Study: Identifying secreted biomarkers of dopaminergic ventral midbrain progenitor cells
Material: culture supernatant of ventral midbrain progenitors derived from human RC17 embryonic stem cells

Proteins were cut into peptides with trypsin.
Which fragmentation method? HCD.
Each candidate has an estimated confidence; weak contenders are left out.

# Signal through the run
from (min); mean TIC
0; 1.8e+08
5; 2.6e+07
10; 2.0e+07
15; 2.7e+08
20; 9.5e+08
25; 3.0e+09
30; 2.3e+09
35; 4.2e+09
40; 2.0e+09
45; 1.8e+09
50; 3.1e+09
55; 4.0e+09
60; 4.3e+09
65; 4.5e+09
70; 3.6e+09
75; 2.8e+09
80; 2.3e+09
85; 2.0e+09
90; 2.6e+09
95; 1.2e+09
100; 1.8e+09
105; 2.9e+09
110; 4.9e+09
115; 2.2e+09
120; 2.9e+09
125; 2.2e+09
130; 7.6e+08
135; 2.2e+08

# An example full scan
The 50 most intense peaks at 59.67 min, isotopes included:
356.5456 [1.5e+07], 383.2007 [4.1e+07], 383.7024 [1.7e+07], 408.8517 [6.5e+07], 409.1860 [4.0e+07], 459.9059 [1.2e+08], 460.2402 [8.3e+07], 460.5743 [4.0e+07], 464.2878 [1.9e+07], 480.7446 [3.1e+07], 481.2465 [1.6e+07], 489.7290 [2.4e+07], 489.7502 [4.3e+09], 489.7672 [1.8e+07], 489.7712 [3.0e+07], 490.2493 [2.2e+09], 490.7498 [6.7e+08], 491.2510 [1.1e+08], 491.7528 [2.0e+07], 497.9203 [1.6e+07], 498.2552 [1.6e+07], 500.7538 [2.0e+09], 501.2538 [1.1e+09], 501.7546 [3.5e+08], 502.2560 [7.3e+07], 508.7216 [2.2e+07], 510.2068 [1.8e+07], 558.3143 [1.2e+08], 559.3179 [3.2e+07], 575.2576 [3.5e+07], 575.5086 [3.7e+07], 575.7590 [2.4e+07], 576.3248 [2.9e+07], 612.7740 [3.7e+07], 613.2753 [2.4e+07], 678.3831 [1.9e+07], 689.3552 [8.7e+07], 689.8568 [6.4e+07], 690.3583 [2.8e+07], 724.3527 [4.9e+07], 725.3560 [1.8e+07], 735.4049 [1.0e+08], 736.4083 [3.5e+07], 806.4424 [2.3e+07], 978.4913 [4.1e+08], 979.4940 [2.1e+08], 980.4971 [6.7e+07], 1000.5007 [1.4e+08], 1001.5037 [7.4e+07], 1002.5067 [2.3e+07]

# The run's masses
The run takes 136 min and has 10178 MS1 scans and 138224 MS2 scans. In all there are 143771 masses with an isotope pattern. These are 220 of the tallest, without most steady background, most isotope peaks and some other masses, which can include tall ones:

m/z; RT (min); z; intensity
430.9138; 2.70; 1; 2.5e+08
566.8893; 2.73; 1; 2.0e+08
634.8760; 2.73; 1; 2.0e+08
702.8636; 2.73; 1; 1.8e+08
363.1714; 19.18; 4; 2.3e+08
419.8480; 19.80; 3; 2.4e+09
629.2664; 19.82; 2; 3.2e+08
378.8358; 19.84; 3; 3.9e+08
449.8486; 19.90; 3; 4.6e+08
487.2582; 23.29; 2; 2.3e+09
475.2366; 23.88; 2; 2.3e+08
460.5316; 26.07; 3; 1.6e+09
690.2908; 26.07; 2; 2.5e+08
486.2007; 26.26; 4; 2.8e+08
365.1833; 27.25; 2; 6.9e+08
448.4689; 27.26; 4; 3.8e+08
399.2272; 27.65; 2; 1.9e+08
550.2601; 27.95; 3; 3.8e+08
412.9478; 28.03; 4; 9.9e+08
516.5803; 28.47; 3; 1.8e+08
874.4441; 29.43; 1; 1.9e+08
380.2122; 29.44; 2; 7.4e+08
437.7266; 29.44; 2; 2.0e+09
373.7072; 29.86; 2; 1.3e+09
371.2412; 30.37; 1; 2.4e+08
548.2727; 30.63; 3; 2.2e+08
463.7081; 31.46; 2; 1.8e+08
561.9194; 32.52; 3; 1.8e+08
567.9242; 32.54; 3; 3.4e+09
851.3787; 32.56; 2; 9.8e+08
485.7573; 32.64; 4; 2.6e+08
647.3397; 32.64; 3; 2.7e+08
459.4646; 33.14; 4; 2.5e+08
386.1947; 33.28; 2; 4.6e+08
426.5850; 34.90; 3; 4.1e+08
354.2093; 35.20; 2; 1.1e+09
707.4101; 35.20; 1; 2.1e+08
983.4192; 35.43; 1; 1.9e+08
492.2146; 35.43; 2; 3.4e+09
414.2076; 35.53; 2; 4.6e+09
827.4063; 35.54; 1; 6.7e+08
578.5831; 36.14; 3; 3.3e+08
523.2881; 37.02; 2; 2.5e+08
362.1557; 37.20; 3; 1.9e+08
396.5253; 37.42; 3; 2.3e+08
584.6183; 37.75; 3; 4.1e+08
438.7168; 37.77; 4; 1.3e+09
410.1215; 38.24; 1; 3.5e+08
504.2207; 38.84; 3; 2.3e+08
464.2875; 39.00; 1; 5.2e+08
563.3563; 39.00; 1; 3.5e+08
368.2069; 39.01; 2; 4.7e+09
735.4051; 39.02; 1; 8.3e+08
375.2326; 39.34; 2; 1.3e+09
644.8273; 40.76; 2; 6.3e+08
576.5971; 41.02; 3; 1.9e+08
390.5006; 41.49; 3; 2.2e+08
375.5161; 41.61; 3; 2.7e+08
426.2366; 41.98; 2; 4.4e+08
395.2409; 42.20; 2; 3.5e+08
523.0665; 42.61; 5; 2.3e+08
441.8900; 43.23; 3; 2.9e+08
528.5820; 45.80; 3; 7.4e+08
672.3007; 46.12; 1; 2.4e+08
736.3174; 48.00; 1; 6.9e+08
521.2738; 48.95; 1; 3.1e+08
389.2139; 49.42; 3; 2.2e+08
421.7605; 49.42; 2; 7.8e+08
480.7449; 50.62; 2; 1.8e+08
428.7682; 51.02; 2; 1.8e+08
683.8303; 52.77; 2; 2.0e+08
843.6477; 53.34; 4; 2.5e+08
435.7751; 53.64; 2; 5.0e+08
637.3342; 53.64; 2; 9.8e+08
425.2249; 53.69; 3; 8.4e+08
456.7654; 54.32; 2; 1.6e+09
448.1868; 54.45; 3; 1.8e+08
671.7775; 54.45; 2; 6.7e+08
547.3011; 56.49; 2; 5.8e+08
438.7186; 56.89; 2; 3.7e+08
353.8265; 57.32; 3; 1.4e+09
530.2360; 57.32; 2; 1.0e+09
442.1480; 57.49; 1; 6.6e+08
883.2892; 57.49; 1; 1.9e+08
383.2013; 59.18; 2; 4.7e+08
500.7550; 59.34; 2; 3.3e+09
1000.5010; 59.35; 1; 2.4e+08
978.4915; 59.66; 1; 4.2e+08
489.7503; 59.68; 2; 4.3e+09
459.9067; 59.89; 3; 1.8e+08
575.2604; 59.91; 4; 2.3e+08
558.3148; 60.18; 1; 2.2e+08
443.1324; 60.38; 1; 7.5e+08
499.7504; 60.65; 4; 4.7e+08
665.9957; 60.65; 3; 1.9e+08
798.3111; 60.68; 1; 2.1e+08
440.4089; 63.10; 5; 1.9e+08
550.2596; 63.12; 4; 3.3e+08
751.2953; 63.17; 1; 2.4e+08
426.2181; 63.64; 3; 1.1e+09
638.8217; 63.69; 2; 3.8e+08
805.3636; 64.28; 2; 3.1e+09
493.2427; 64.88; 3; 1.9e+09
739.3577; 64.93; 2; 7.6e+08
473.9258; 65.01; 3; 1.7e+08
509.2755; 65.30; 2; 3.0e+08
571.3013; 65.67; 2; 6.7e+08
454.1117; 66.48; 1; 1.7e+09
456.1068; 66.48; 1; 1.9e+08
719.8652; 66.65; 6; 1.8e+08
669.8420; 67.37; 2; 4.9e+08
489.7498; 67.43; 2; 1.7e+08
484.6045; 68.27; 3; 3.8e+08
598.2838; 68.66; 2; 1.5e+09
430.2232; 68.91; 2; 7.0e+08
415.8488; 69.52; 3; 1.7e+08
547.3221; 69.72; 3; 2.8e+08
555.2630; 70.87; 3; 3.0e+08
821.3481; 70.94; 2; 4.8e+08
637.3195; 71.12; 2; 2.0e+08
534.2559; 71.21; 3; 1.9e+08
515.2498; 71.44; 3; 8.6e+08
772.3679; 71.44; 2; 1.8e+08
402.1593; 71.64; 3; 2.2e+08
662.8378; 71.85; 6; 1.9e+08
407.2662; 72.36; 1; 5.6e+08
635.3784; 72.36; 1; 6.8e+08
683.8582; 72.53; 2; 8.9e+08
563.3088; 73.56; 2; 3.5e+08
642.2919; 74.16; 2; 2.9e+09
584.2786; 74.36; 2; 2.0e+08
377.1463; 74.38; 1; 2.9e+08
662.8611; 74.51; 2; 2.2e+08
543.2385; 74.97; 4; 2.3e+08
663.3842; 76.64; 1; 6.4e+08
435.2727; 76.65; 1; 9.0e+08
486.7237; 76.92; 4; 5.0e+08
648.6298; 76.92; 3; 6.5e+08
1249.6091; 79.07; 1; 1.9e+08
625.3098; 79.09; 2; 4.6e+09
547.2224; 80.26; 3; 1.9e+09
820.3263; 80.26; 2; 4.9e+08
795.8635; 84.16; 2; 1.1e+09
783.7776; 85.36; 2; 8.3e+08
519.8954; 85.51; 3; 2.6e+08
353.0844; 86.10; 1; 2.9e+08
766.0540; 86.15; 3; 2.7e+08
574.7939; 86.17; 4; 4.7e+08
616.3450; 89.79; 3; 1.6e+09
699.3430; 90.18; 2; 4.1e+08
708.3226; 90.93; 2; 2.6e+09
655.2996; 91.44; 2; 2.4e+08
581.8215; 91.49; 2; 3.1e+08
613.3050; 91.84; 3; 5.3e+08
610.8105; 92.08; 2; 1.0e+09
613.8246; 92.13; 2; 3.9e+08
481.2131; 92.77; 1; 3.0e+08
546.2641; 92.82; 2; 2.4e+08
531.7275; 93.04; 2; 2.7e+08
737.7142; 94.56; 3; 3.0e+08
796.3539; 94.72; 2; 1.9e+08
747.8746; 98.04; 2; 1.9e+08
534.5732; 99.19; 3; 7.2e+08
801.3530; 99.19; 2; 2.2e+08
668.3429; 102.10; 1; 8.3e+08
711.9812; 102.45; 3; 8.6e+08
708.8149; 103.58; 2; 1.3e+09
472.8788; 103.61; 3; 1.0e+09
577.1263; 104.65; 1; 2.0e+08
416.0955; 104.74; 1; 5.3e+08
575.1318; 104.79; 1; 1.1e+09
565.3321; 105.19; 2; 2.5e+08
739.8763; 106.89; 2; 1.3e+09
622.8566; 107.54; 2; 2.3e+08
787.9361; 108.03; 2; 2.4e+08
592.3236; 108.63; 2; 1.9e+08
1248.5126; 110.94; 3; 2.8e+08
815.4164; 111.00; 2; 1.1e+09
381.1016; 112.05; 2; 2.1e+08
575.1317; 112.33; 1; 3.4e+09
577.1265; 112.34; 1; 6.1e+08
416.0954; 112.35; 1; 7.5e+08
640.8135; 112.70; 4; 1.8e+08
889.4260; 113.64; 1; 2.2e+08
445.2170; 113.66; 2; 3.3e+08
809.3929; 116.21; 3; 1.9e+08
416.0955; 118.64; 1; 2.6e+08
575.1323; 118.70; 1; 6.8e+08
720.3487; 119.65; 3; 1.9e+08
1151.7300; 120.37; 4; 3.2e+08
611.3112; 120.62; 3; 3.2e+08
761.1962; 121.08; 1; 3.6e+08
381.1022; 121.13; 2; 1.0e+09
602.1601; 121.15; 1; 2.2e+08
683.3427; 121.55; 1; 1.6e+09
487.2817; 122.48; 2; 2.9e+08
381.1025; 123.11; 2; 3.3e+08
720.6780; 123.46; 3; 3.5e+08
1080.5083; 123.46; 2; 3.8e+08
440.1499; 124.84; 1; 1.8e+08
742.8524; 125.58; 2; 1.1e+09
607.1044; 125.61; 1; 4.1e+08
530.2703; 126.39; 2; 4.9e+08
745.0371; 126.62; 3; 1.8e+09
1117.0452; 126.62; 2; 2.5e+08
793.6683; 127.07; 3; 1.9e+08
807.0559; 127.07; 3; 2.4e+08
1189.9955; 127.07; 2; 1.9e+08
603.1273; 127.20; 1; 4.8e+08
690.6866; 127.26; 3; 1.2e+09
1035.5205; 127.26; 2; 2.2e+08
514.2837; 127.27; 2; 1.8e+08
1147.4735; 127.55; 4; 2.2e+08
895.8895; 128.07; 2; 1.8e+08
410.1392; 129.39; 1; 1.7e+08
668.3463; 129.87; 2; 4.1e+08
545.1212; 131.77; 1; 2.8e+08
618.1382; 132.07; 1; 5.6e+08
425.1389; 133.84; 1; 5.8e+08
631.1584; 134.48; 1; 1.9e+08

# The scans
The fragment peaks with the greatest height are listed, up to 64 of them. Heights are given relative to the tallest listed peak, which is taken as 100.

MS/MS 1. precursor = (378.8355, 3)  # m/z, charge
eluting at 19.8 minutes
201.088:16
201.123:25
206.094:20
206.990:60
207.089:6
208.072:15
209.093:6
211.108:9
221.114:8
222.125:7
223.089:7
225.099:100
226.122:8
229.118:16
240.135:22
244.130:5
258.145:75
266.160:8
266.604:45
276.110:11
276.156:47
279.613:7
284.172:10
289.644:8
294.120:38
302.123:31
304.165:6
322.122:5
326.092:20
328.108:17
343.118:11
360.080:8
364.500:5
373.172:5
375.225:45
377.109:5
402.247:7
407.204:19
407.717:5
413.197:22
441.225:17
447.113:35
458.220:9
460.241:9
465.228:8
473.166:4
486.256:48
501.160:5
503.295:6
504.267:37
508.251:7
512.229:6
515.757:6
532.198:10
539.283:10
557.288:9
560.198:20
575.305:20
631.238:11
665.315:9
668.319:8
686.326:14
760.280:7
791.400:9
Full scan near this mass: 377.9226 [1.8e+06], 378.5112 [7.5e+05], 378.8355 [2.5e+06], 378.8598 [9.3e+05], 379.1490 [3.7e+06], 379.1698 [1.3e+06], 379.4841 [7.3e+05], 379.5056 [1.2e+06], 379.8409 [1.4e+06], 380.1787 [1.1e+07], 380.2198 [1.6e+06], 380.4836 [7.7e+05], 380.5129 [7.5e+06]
Sequence: SHC[Cysteinyl]IAEVEK
Certainty: strong
Competing matches: none close
Protein: Albumin (ALB, P02769, Bos taurus), a common contaminant
Explained peaks: b2 225.099 | y2-H2O 258.145 | y4-H2O 486.256 | y2 276.156 | y3 375.225 | y4 504.267 | b3 447.113 | internal EV-CO 201.123 | y5 575.305 | b4 560.198 | internal EV 229.118 | internal AE 201.088 | b5 631.238 | a4 532.198 | y5-H2O 557.288 | internal EV-H2O 211.108 | internal HC[Cysteinyl] 360.080 | b6 760.280 | b2-H2O 207.089 | internal HC[Cysteinyl]I 473.166

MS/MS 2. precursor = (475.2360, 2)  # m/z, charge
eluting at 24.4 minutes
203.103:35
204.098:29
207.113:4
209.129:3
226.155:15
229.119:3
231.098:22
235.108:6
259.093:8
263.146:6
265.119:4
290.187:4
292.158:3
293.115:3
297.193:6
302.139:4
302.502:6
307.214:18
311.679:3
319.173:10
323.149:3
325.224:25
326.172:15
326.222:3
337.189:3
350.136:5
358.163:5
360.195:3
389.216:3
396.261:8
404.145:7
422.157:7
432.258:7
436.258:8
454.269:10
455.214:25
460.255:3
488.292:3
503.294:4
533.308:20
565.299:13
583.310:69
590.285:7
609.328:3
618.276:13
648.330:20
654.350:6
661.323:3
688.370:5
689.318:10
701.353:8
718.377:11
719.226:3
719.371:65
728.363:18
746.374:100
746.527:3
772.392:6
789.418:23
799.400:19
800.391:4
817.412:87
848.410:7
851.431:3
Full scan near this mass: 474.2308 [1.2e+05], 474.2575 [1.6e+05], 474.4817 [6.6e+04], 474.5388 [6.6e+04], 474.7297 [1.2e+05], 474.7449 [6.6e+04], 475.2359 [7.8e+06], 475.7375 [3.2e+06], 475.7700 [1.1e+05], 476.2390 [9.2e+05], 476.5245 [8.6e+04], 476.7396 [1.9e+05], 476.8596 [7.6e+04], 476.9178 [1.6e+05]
Sequence: TEADTISGR
Certainty: very strong
Competing matches: none close
Protein: Olfactomedin-like protein 3 (OLFML3, Q9NRN5)
Explained peaks: y7 719.371 | a2 203.103 | b2 231.098 | y5 533.308 | y6 648.330 | y3 319.173 | y7-H2O 701.353 | y8 848.410 | y4 432.258 | b3 302.139

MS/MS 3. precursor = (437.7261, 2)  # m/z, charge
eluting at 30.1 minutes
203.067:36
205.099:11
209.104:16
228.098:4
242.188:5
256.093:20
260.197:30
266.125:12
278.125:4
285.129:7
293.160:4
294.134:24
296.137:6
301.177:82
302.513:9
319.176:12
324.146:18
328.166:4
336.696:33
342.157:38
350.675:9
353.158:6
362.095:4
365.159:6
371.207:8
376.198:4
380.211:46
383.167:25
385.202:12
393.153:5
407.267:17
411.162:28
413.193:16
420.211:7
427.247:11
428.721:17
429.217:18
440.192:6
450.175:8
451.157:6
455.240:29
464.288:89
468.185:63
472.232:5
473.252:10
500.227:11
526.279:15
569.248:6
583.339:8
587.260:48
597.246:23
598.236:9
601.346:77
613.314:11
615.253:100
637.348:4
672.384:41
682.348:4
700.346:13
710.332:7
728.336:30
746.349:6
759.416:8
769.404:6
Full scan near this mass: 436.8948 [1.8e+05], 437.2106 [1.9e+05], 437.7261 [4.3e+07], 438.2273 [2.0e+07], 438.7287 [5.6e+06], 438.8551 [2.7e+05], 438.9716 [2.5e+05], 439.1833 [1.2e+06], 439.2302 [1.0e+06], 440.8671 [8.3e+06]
Sequence: DSAHGFLK
Certainty: very strong
Competing matches: none close
Protein: Serotransferrin (TF, P02787)
Explained peaks: b6 615.253 | y4 464.288 | y5(2+) 301.177 | y5 601.346 | b5 468.185 | a6 587.260 | y7(2+) 380.211 | y6 672.384 | internal HGF 342.157 | b2 203.067 | y6(2+) 336.696 | y2 260.197 | b7 728.336 | internal HGFL 455.240 | b4 411.162 | a4 383.167 | b6-H2O 597.246 | b3-H2O 256.093 | parent-NH3(2+) 429.217 | y3 407.267 | parent-H2O(2+) 428.721 | internal AHGF 413.193 | internal AH 209.104 | a7 700.346 | internal AHG 266.125 | internal GF 205.099 | y7 759.416 | b5-H2O 450.175 | y7-H2O(2+) 371.207 | b7-H2O 710.332 | internal SAH 296.137 | a5 440.192 | internal SAHG 353.158 | y2-H2O 242.188 | b4-H2O 393.153 | internal SAH-H2O 278.125

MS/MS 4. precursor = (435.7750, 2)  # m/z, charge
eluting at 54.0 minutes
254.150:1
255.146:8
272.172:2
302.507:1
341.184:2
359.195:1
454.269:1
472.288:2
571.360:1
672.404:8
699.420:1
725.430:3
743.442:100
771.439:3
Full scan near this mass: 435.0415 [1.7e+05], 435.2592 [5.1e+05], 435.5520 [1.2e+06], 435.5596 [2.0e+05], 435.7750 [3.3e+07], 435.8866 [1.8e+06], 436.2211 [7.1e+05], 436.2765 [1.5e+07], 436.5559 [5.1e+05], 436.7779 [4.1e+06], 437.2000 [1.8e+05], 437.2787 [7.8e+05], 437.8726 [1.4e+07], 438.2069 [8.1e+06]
Sequence: TVVPKAQK
Certainty: weak
Competing matches: none close
Protein: Protein 4.1 (EPB41, P11171), if the peptide is right
Explained peaks: y5 571.360

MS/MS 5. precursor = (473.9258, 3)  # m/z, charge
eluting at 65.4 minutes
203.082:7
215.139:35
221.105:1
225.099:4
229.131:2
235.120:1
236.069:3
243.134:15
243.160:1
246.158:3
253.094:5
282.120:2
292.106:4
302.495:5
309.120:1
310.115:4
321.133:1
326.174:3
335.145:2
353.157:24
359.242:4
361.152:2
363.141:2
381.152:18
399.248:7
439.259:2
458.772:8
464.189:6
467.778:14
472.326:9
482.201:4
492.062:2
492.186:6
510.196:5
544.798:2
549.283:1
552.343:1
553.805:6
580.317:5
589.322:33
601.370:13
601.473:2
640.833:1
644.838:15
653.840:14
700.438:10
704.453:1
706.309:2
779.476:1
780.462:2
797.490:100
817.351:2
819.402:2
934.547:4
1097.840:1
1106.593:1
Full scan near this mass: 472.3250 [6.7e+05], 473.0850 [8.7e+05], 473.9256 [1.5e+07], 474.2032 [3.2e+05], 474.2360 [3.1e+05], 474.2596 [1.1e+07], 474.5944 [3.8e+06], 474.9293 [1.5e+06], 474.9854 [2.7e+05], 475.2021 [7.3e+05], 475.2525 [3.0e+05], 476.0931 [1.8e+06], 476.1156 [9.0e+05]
Sequence: LEAGDHPVELLAR
Certainty: very strong
Competing matches: none close
Protein: SPARC (SPARC, P09486)
Explained peaks: y7 797.490 | a2 215.139 | y11(2+) 589.322 | internal AGDH 381.152 | y12-H2O(2+) 644.838 | b2 243.134 | y12(2+) 653.840 | y8(2+) 467.778 | y5 601.370 | y6 700.438 | y4 472.326 | y8-H2O(2+) 458.772 | y7(2+) 399.248 | y10(2+) 553.805 | y11-H2O(2+) 580.317 | internal DH 253.094 | internal GDH 310.115 | y8 934.547 | y3 359.242 | internal DH-CO 225.099 | y2 246.158 | internal PVE 326.174 | y7-NH3 780.462 | b8 819.402 | internal PVEL 439.259 | y10-H2O(2+) 544.798 | y2-NH3 229.131 | y7-H2O 779.476 | y10 1106.593 | internal PVELL 552.343 | internal HP 235.120

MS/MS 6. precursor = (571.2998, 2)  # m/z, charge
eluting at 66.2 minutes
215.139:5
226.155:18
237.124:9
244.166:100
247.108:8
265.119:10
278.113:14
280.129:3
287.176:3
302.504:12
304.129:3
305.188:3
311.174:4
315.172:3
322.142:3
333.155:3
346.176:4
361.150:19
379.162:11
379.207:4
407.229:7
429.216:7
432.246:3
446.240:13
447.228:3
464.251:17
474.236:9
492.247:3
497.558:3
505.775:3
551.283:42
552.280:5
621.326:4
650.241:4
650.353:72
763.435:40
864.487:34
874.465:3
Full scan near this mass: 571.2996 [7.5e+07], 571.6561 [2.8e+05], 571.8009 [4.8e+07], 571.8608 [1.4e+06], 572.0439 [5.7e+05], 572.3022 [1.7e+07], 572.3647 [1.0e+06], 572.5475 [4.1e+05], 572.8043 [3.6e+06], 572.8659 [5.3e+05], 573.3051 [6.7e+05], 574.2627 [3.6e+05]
Sequence: GGYTLVSGYPK
Certainty: very strong
Competing matches: none close
Protein: Hemopexin (HPX, P02790)
Explained peaks: y2 244.166 | y6 650.353 | y5 551.283 | y7 763.435 | y8 864.487 | b4-H2O 361.150 | y2-H2O 226.155 | y4 464.251 | b3 278.113 | y4-H2O 446.240 | b4 379.162 | internal YT 265.119 | b5-H2O 474.236 | internal YT-CO 237.124 | internal YT-H2O 247.108 | y3 407.229 | internal TL 215.139 | internal GYT 322.142 | y4-NH3 447.228 | b5 492.247 | internal GYT-H2O 304.129

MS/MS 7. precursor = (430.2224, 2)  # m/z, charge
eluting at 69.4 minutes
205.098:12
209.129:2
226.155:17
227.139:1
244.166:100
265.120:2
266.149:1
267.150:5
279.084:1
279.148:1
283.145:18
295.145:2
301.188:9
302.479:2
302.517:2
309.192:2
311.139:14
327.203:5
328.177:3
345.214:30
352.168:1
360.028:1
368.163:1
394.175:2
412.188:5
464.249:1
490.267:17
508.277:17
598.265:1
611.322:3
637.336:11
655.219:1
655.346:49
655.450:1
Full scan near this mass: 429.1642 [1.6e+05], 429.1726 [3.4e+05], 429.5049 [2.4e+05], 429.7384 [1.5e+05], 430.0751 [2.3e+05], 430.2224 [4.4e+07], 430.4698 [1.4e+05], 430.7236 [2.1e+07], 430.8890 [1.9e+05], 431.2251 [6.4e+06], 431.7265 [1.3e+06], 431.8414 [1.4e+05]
Sequence: GFFYTPK
Certainty: very strong
Competing matches: none close
Protein: Insulin, isoform 2 (INS-IGF2, F8WCM5) (or a close relative)
Explained peaks: y2 244.166 | y5 655.346 | y3 345.214 | internal FY-CO 283.145 | y4 508.277 | y4-H2O 490.267 | y2-H2O 226.155 | internal FY 311.139 | b2 205.098 | y5-H2O 637.336 | internal FF-CO 267.150 | internal FYT 412.188 | y3-H2O 327.203 | y5(2+) 328.177 | internal YT 265.120 | internal FYT-H2O 394.175 | internal FF 295.145 | b3 352.168 | y2-NH3 227.139 | b5-H2O 598.265

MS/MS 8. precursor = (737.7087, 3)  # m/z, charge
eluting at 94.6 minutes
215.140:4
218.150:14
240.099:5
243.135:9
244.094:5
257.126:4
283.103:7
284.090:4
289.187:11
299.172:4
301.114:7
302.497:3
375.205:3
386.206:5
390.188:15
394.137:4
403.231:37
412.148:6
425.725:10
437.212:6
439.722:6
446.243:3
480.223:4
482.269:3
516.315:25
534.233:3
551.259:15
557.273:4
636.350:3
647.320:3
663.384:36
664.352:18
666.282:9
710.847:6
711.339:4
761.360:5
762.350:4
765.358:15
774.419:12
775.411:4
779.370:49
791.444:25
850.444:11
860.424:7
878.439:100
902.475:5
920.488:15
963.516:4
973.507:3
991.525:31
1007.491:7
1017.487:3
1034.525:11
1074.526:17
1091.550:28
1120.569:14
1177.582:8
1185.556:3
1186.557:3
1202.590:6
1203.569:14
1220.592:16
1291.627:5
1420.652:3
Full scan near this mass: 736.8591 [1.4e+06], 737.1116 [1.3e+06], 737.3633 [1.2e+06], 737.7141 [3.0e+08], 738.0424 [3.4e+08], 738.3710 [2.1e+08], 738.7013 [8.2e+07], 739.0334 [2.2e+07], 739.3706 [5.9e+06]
Sequence: LGEHNIDVLEGNEQFINAAK
Certainty: very strong
Competing matches: none close
Protein: Trypsin (P00761, Sus scrofa), a common contaminant
Explained peaks: b8 878.439 | b7 779.370 | y4 403.231 | y6 663.384 | b9 991.525 | y10 1091.550 | y7 791.444 | y5 516.315 | y10-NH3 1074.526 | y11 1220.592 | b5 551.259 | b7(2+) 390.188 | y8 920.488 | y11-NH3 1203.569 | b10 1120.569 | y2 218.150 | y7-NH3 774.419 | a8 850.444 | y9 1034.525 | y3 289.187 | internal LE 243.135 | b11 1177.582 | internal EGN 301.114 | b8-H2O 860.424 | internal EGN-H2O 283.103 | b13(2+) 710.847 | b4 437.212 | y11-H2O 1202.590 | b8(2+) 439.722 | y8-H2O 902.475 | y4-NH3 386.206 | b7-H2O 761.360 | b12 1291.627 | internal NE 244.094 | b7-NH3 762.350 | internal HNID 480.223 | internal NAA 257.126 | internal LE-CO 215.140 | internal INA 299.172 | internal FINA 446.243 | b6-NH3 647.320 | internal FIN 375.205 | b5-NH3 534.233 | b9-H2O 973.507

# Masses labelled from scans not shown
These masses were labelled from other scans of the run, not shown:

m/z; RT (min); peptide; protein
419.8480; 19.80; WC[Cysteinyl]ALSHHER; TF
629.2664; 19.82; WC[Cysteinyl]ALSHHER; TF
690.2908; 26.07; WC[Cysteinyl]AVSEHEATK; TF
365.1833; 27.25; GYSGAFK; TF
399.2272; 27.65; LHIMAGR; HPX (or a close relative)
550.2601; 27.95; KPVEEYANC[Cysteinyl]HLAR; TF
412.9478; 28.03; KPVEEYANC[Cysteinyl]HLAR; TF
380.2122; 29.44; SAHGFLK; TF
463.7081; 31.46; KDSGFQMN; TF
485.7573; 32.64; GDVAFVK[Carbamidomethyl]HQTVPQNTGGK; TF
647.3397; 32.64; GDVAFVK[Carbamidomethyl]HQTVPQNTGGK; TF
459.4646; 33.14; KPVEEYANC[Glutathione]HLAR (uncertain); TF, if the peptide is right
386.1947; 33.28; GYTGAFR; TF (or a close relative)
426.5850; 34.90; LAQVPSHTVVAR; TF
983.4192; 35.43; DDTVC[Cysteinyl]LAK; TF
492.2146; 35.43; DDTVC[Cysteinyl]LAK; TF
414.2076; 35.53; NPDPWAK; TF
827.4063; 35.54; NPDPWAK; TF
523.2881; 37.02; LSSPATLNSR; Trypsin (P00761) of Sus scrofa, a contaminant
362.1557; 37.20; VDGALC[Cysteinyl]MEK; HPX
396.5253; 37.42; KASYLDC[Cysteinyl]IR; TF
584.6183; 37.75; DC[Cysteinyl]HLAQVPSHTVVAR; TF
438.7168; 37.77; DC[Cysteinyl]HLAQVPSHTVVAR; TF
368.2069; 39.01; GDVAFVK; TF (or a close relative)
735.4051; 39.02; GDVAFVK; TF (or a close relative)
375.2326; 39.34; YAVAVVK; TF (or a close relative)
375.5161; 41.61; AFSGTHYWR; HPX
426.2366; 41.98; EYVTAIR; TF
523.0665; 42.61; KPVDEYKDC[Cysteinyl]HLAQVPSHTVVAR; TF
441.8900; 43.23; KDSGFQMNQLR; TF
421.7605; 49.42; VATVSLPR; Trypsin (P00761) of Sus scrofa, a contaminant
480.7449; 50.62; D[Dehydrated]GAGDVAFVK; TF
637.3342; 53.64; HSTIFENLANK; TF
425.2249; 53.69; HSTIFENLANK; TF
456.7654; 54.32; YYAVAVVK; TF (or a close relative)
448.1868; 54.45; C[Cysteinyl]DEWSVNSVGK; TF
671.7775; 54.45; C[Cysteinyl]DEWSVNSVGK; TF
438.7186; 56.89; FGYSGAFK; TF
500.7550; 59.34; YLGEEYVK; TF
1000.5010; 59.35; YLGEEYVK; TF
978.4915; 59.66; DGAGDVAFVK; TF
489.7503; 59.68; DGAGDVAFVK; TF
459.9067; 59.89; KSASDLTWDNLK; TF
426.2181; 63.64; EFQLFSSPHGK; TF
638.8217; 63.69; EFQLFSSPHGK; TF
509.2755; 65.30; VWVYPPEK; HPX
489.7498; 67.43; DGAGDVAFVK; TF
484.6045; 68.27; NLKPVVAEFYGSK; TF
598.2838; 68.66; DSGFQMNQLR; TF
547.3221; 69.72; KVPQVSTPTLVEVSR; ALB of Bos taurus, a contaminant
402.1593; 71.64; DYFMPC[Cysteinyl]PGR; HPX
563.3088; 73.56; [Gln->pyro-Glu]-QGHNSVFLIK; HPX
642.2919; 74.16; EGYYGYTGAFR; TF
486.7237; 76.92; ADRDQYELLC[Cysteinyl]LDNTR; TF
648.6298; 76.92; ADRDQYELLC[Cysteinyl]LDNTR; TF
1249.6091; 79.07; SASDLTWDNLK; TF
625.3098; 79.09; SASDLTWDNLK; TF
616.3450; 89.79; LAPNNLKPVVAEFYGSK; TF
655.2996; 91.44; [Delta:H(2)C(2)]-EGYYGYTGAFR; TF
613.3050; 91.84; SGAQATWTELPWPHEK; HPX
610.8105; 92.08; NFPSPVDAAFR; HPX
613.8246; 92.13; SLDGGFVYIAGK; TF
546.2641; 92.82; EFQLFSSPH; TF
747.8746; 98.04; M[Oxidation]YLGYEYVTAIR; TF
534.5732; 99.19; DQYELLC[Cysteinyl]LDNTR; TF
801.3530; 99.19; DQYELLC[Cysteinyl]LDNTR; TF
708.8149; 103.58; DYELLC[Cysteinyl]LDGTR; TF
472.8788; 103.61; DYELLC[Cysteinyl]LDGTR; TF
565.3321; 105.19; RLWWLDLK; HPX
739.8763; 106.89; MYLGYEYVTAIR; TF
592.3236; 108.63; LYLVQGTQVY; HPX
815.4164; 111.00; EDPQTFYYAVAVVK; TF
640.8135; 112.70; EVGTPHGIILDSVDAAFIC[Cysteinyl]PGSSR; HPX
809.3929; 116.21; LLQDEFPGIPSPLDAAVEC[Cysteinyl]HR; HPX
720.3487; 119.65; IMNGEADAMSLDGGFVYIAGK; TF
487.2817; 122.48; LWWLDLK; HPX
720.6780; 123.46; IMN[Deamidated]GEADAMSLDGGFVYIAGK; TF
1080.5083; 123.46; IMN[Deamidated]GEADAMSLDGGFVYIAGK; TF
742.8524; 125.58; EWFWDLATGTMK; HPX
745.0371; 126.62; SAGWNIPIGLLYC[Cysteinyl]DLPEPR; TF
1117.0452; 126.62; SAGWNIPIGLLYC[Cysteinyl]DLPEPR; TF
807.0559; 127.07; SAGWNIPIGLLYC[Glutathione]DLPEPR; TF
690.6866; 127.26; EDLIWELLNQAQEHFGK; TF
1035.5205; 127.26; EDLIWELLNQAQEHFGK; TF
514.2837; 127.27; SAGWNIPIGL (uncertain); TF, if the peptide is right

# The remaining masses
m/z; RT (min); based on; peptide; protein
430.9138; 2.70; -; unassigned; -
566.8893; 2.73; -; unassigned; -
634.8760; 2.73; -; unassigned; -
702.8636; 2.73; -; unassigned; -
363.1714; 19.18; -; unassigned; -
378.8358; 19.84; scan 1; SHC[Cysteinyl]IAEVEK; ALB of Bos taurus, a contaminant
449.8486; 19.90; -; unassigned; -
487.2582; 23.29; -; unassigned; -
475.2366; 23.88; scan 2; TEADTISGR; OLFML3
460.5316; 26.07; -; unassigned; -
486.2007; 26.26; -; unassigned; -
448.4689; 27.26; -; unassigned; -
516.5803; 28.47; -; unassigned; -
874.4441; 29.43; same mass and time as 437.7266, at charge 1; DSAHGFLK; TF
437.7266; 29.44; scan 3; DSAHGFLK; TF
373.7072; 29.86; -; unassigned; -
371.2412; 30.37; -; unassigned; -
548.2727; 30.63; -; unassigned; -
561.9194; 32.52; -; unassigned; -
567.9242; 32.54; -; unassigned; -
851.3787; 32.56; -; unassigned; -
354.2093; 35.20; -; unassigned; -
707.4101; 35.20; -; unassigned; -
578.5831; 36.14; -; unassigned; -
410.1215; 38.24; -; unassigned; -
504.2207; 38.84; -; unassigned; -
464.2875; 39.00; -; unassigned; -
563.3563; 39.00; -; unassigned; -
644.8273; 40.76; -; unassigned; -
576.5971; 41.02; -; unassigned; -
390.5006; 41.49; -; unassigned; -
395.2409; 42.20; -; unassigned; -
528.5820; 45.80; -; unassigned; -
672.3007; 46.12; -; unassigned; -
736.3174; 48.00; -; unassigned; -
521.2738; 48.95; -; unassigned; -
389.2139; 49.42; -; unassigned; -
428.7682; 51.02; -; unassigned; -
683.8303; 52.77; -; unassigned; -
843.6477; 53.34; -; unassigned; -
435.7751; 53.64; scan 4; TVVPKAQK (uncertain); EPB41, if the peptide is right
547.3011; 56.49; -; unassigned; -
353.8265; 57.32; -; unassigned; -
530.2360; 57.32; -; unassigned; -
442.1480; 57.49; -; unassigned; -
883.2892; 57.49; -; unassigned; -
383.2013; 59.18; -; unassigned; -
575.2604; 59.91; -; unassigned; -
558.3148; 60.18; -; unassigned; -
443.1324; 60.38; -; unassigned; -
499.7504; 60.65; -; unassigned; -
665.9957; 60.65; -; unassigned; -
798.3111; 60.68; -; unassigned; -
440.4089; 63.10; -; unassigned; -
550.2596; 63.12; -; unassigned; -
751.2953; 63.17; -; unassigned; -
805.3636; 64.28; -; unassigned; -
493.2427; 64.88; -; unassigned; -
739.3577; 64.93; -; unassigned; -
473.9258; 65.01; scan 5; LEAGDHPVELLAR; SPARC
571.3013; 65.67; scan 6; GGYTLVSGYPK; HPX
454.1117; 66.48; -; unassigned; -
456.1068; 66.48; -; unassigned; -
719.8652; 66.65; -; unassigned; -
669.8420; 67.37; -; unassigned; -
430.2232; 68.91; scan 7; GFFYTPK; INS-IGF2 (or a close relative)
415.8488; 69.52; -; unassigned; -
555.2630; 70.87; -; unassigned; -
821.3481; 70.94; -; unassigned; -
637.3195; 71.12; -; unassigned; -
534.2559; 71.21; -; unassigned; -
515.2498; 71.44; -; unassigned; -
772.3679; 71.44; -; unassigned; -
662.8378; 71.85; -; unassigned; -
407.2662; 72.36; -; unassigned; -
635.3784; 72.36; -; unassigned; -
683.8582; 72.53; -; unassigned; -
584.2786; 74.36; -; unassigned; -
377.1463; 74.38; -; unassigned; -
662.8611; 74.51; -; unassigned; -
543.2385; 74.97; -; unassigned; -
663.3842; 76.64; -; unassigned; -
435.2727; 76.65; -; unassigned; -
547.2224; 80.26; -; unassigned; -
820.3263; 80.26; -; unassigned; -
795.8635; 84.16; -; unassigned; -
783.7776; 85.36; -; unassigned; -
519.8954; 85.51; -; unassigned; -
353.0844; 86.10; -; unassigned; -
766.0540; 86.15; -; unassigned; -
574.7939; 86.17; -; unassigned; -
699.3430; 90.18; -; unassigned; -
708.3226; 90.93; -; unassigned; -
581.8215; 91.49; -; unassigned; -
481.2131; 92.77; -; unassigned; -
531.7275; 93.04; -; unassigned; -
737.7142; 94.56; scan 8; LGEHNIDVLEGNEQFINAAK; Trypsin (P00761) of Sus scrofa, a contaminant
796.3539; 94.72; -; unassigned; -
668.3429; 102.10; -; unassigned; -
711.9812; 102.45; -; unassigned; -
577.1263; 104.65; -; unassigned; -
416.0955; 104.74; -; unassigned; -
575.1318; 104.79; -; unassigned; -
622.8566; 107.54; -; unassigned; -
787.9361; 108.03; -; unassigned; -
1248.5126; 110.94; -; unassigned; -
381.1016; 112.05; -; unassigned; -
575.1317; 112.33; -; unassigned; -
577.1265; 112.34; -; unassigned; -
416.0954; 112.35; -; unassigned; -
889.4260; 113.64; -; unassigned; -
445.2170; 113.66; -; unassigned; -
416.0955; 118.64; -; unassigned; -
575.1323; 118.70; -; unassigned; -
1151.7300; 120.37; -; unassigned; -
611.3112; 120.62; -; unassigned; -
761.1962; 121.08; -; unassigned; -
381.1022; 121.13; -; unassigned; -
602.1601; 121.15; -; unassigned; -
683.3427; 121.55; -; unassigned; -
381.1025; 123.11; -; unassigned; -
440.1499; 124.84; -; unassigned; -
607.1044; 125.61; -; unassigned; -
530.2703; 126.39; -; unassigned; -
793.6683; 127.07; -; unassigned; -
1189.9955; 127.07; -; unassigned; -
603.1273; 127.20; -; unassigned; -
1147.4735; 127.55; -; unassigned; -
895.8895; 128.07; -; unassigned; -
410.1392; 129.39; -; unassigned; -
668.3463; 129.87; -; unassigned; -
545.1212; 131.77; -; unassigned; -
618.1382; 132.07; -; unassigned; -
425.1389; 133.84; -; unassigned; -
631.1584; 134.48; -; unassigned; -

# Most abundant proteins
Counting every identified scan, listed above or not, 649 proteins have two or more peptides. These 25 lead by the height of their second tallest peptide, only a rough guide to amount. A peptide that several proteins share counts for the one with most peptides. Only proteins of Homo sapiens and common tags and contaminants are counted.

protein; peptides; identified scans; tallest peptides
Serotransferrin (TF, P02787); 214; 4032; 4.7e+09 4.6e+09 4.6e+09
Hemopexin (HPX, P02790); 89; 927; 1.1e+09 1.0e+09 6.7e+08
Albumin (ALB, P02769, Bos taurus), a common contaminant; 69; 371; 3.9e+08 3.4e+08 2.8e+08
Trypsin (P00761, Sus scrofa), a common contaminant; 23; 134; 7.8e+08 3.0e+08 2.5e+08
Follistatin-related protein 1 (FSTL1, Q12841); 12; 47; 1.6e+08 1.2e+08 1.0e+08
SPARC (SPARC, P09486); 23; 172; 1.7e+08 1.1e+08 1.1e+08
Cadherin-2 (CDH2, P19022); 33; 145; 8.8e+07 7.7e+07 6.7e+07
Triosephosphate isomerase (TPI1, P60174); 23; 98; 1.1e+08 7.0e+07 6.6e+07
Inter-alpha-trypsin inhibitor heavy chain H4 (ITIH4, Q14624); 28; 102; 8.4e+07 6.9e+07 5.5e+07
Collagen alpha-1(II) chain (COL2A1, P02458); 41; 130; 6.5e+07 6.3e+07 5.9e+07
Heterogeneous nuclear ribonucleoprotein A1 (HNRNPA1, P09651) (or a close relative); 20; 51; 7.4e+07 6.2e+07 1.8e+07
Insulin-like growth factor-binding protein 2 (IGFBP2, P18065); 15; 63; 8.3e+07 5.6e+07 4.7e+07
Fibulin-1 (FBLN1, P23142); 21; 78; 8.2e+07 5.5e+07 5.3e+07
Calsyntenin-1 (CLSTN1, O94985); 38; 110; 6.1e+07 5.4e+07 4.5e+07
Beta-2-microglobulin (B2M, P61769); 4; 15; 4.7e+07 4.6e+07 1.8e+07
Stathmin (STMN1, P16949); 10; 28; 4.5e+07 4.2e+07 2.9e+07
Keratin, type II cytoskeletal 2 epidermal (KRT2, P35908), a common contaminant; 36; 99; 4.2e+07 3.9e+07 3.5e+07
14-3-3 protein zeta/delta (YWHAZ, P63104); 16; 47; 5.3e+07 3.9e+07 3.0e+07
Cystatin-C (CST3, P01034); 9; 26; 4.4e+07 3.7e+07 1.9e+07
Calmodulin-1 (CALM1, P0DP23); 9; 25; 5.2e+07 3.7e+07 2.5e+07
Keratin, type I cytoskeletal 10 (KRT10, P13645), a common contaminant; 31; 89; 4.0e+07 3.4e+07 3.2e+07
Heterogeneous nuclear ribonucleoproteins A2/B1 (HNRNPA2B1, P22626); 19; 62; 5.1e+07 3.3e+07 2.6e+07
Ubiquitin-ribosomal protein eL40 fusion protein (UBA52, P62987) (or a close relative); 7; 48; 5.1e+07 3.3e+07 1.9e+07
Collagen alpha-1(III) chain (COL3A1, P02461); 29; 65; 7.5e+07 3.1e+07 2.8e+07
Peptidyl-prolyl cis-trans isomerase A (PPIA, P62937); 10; 39; 3.7e+07 3.1e+07 2.4e+07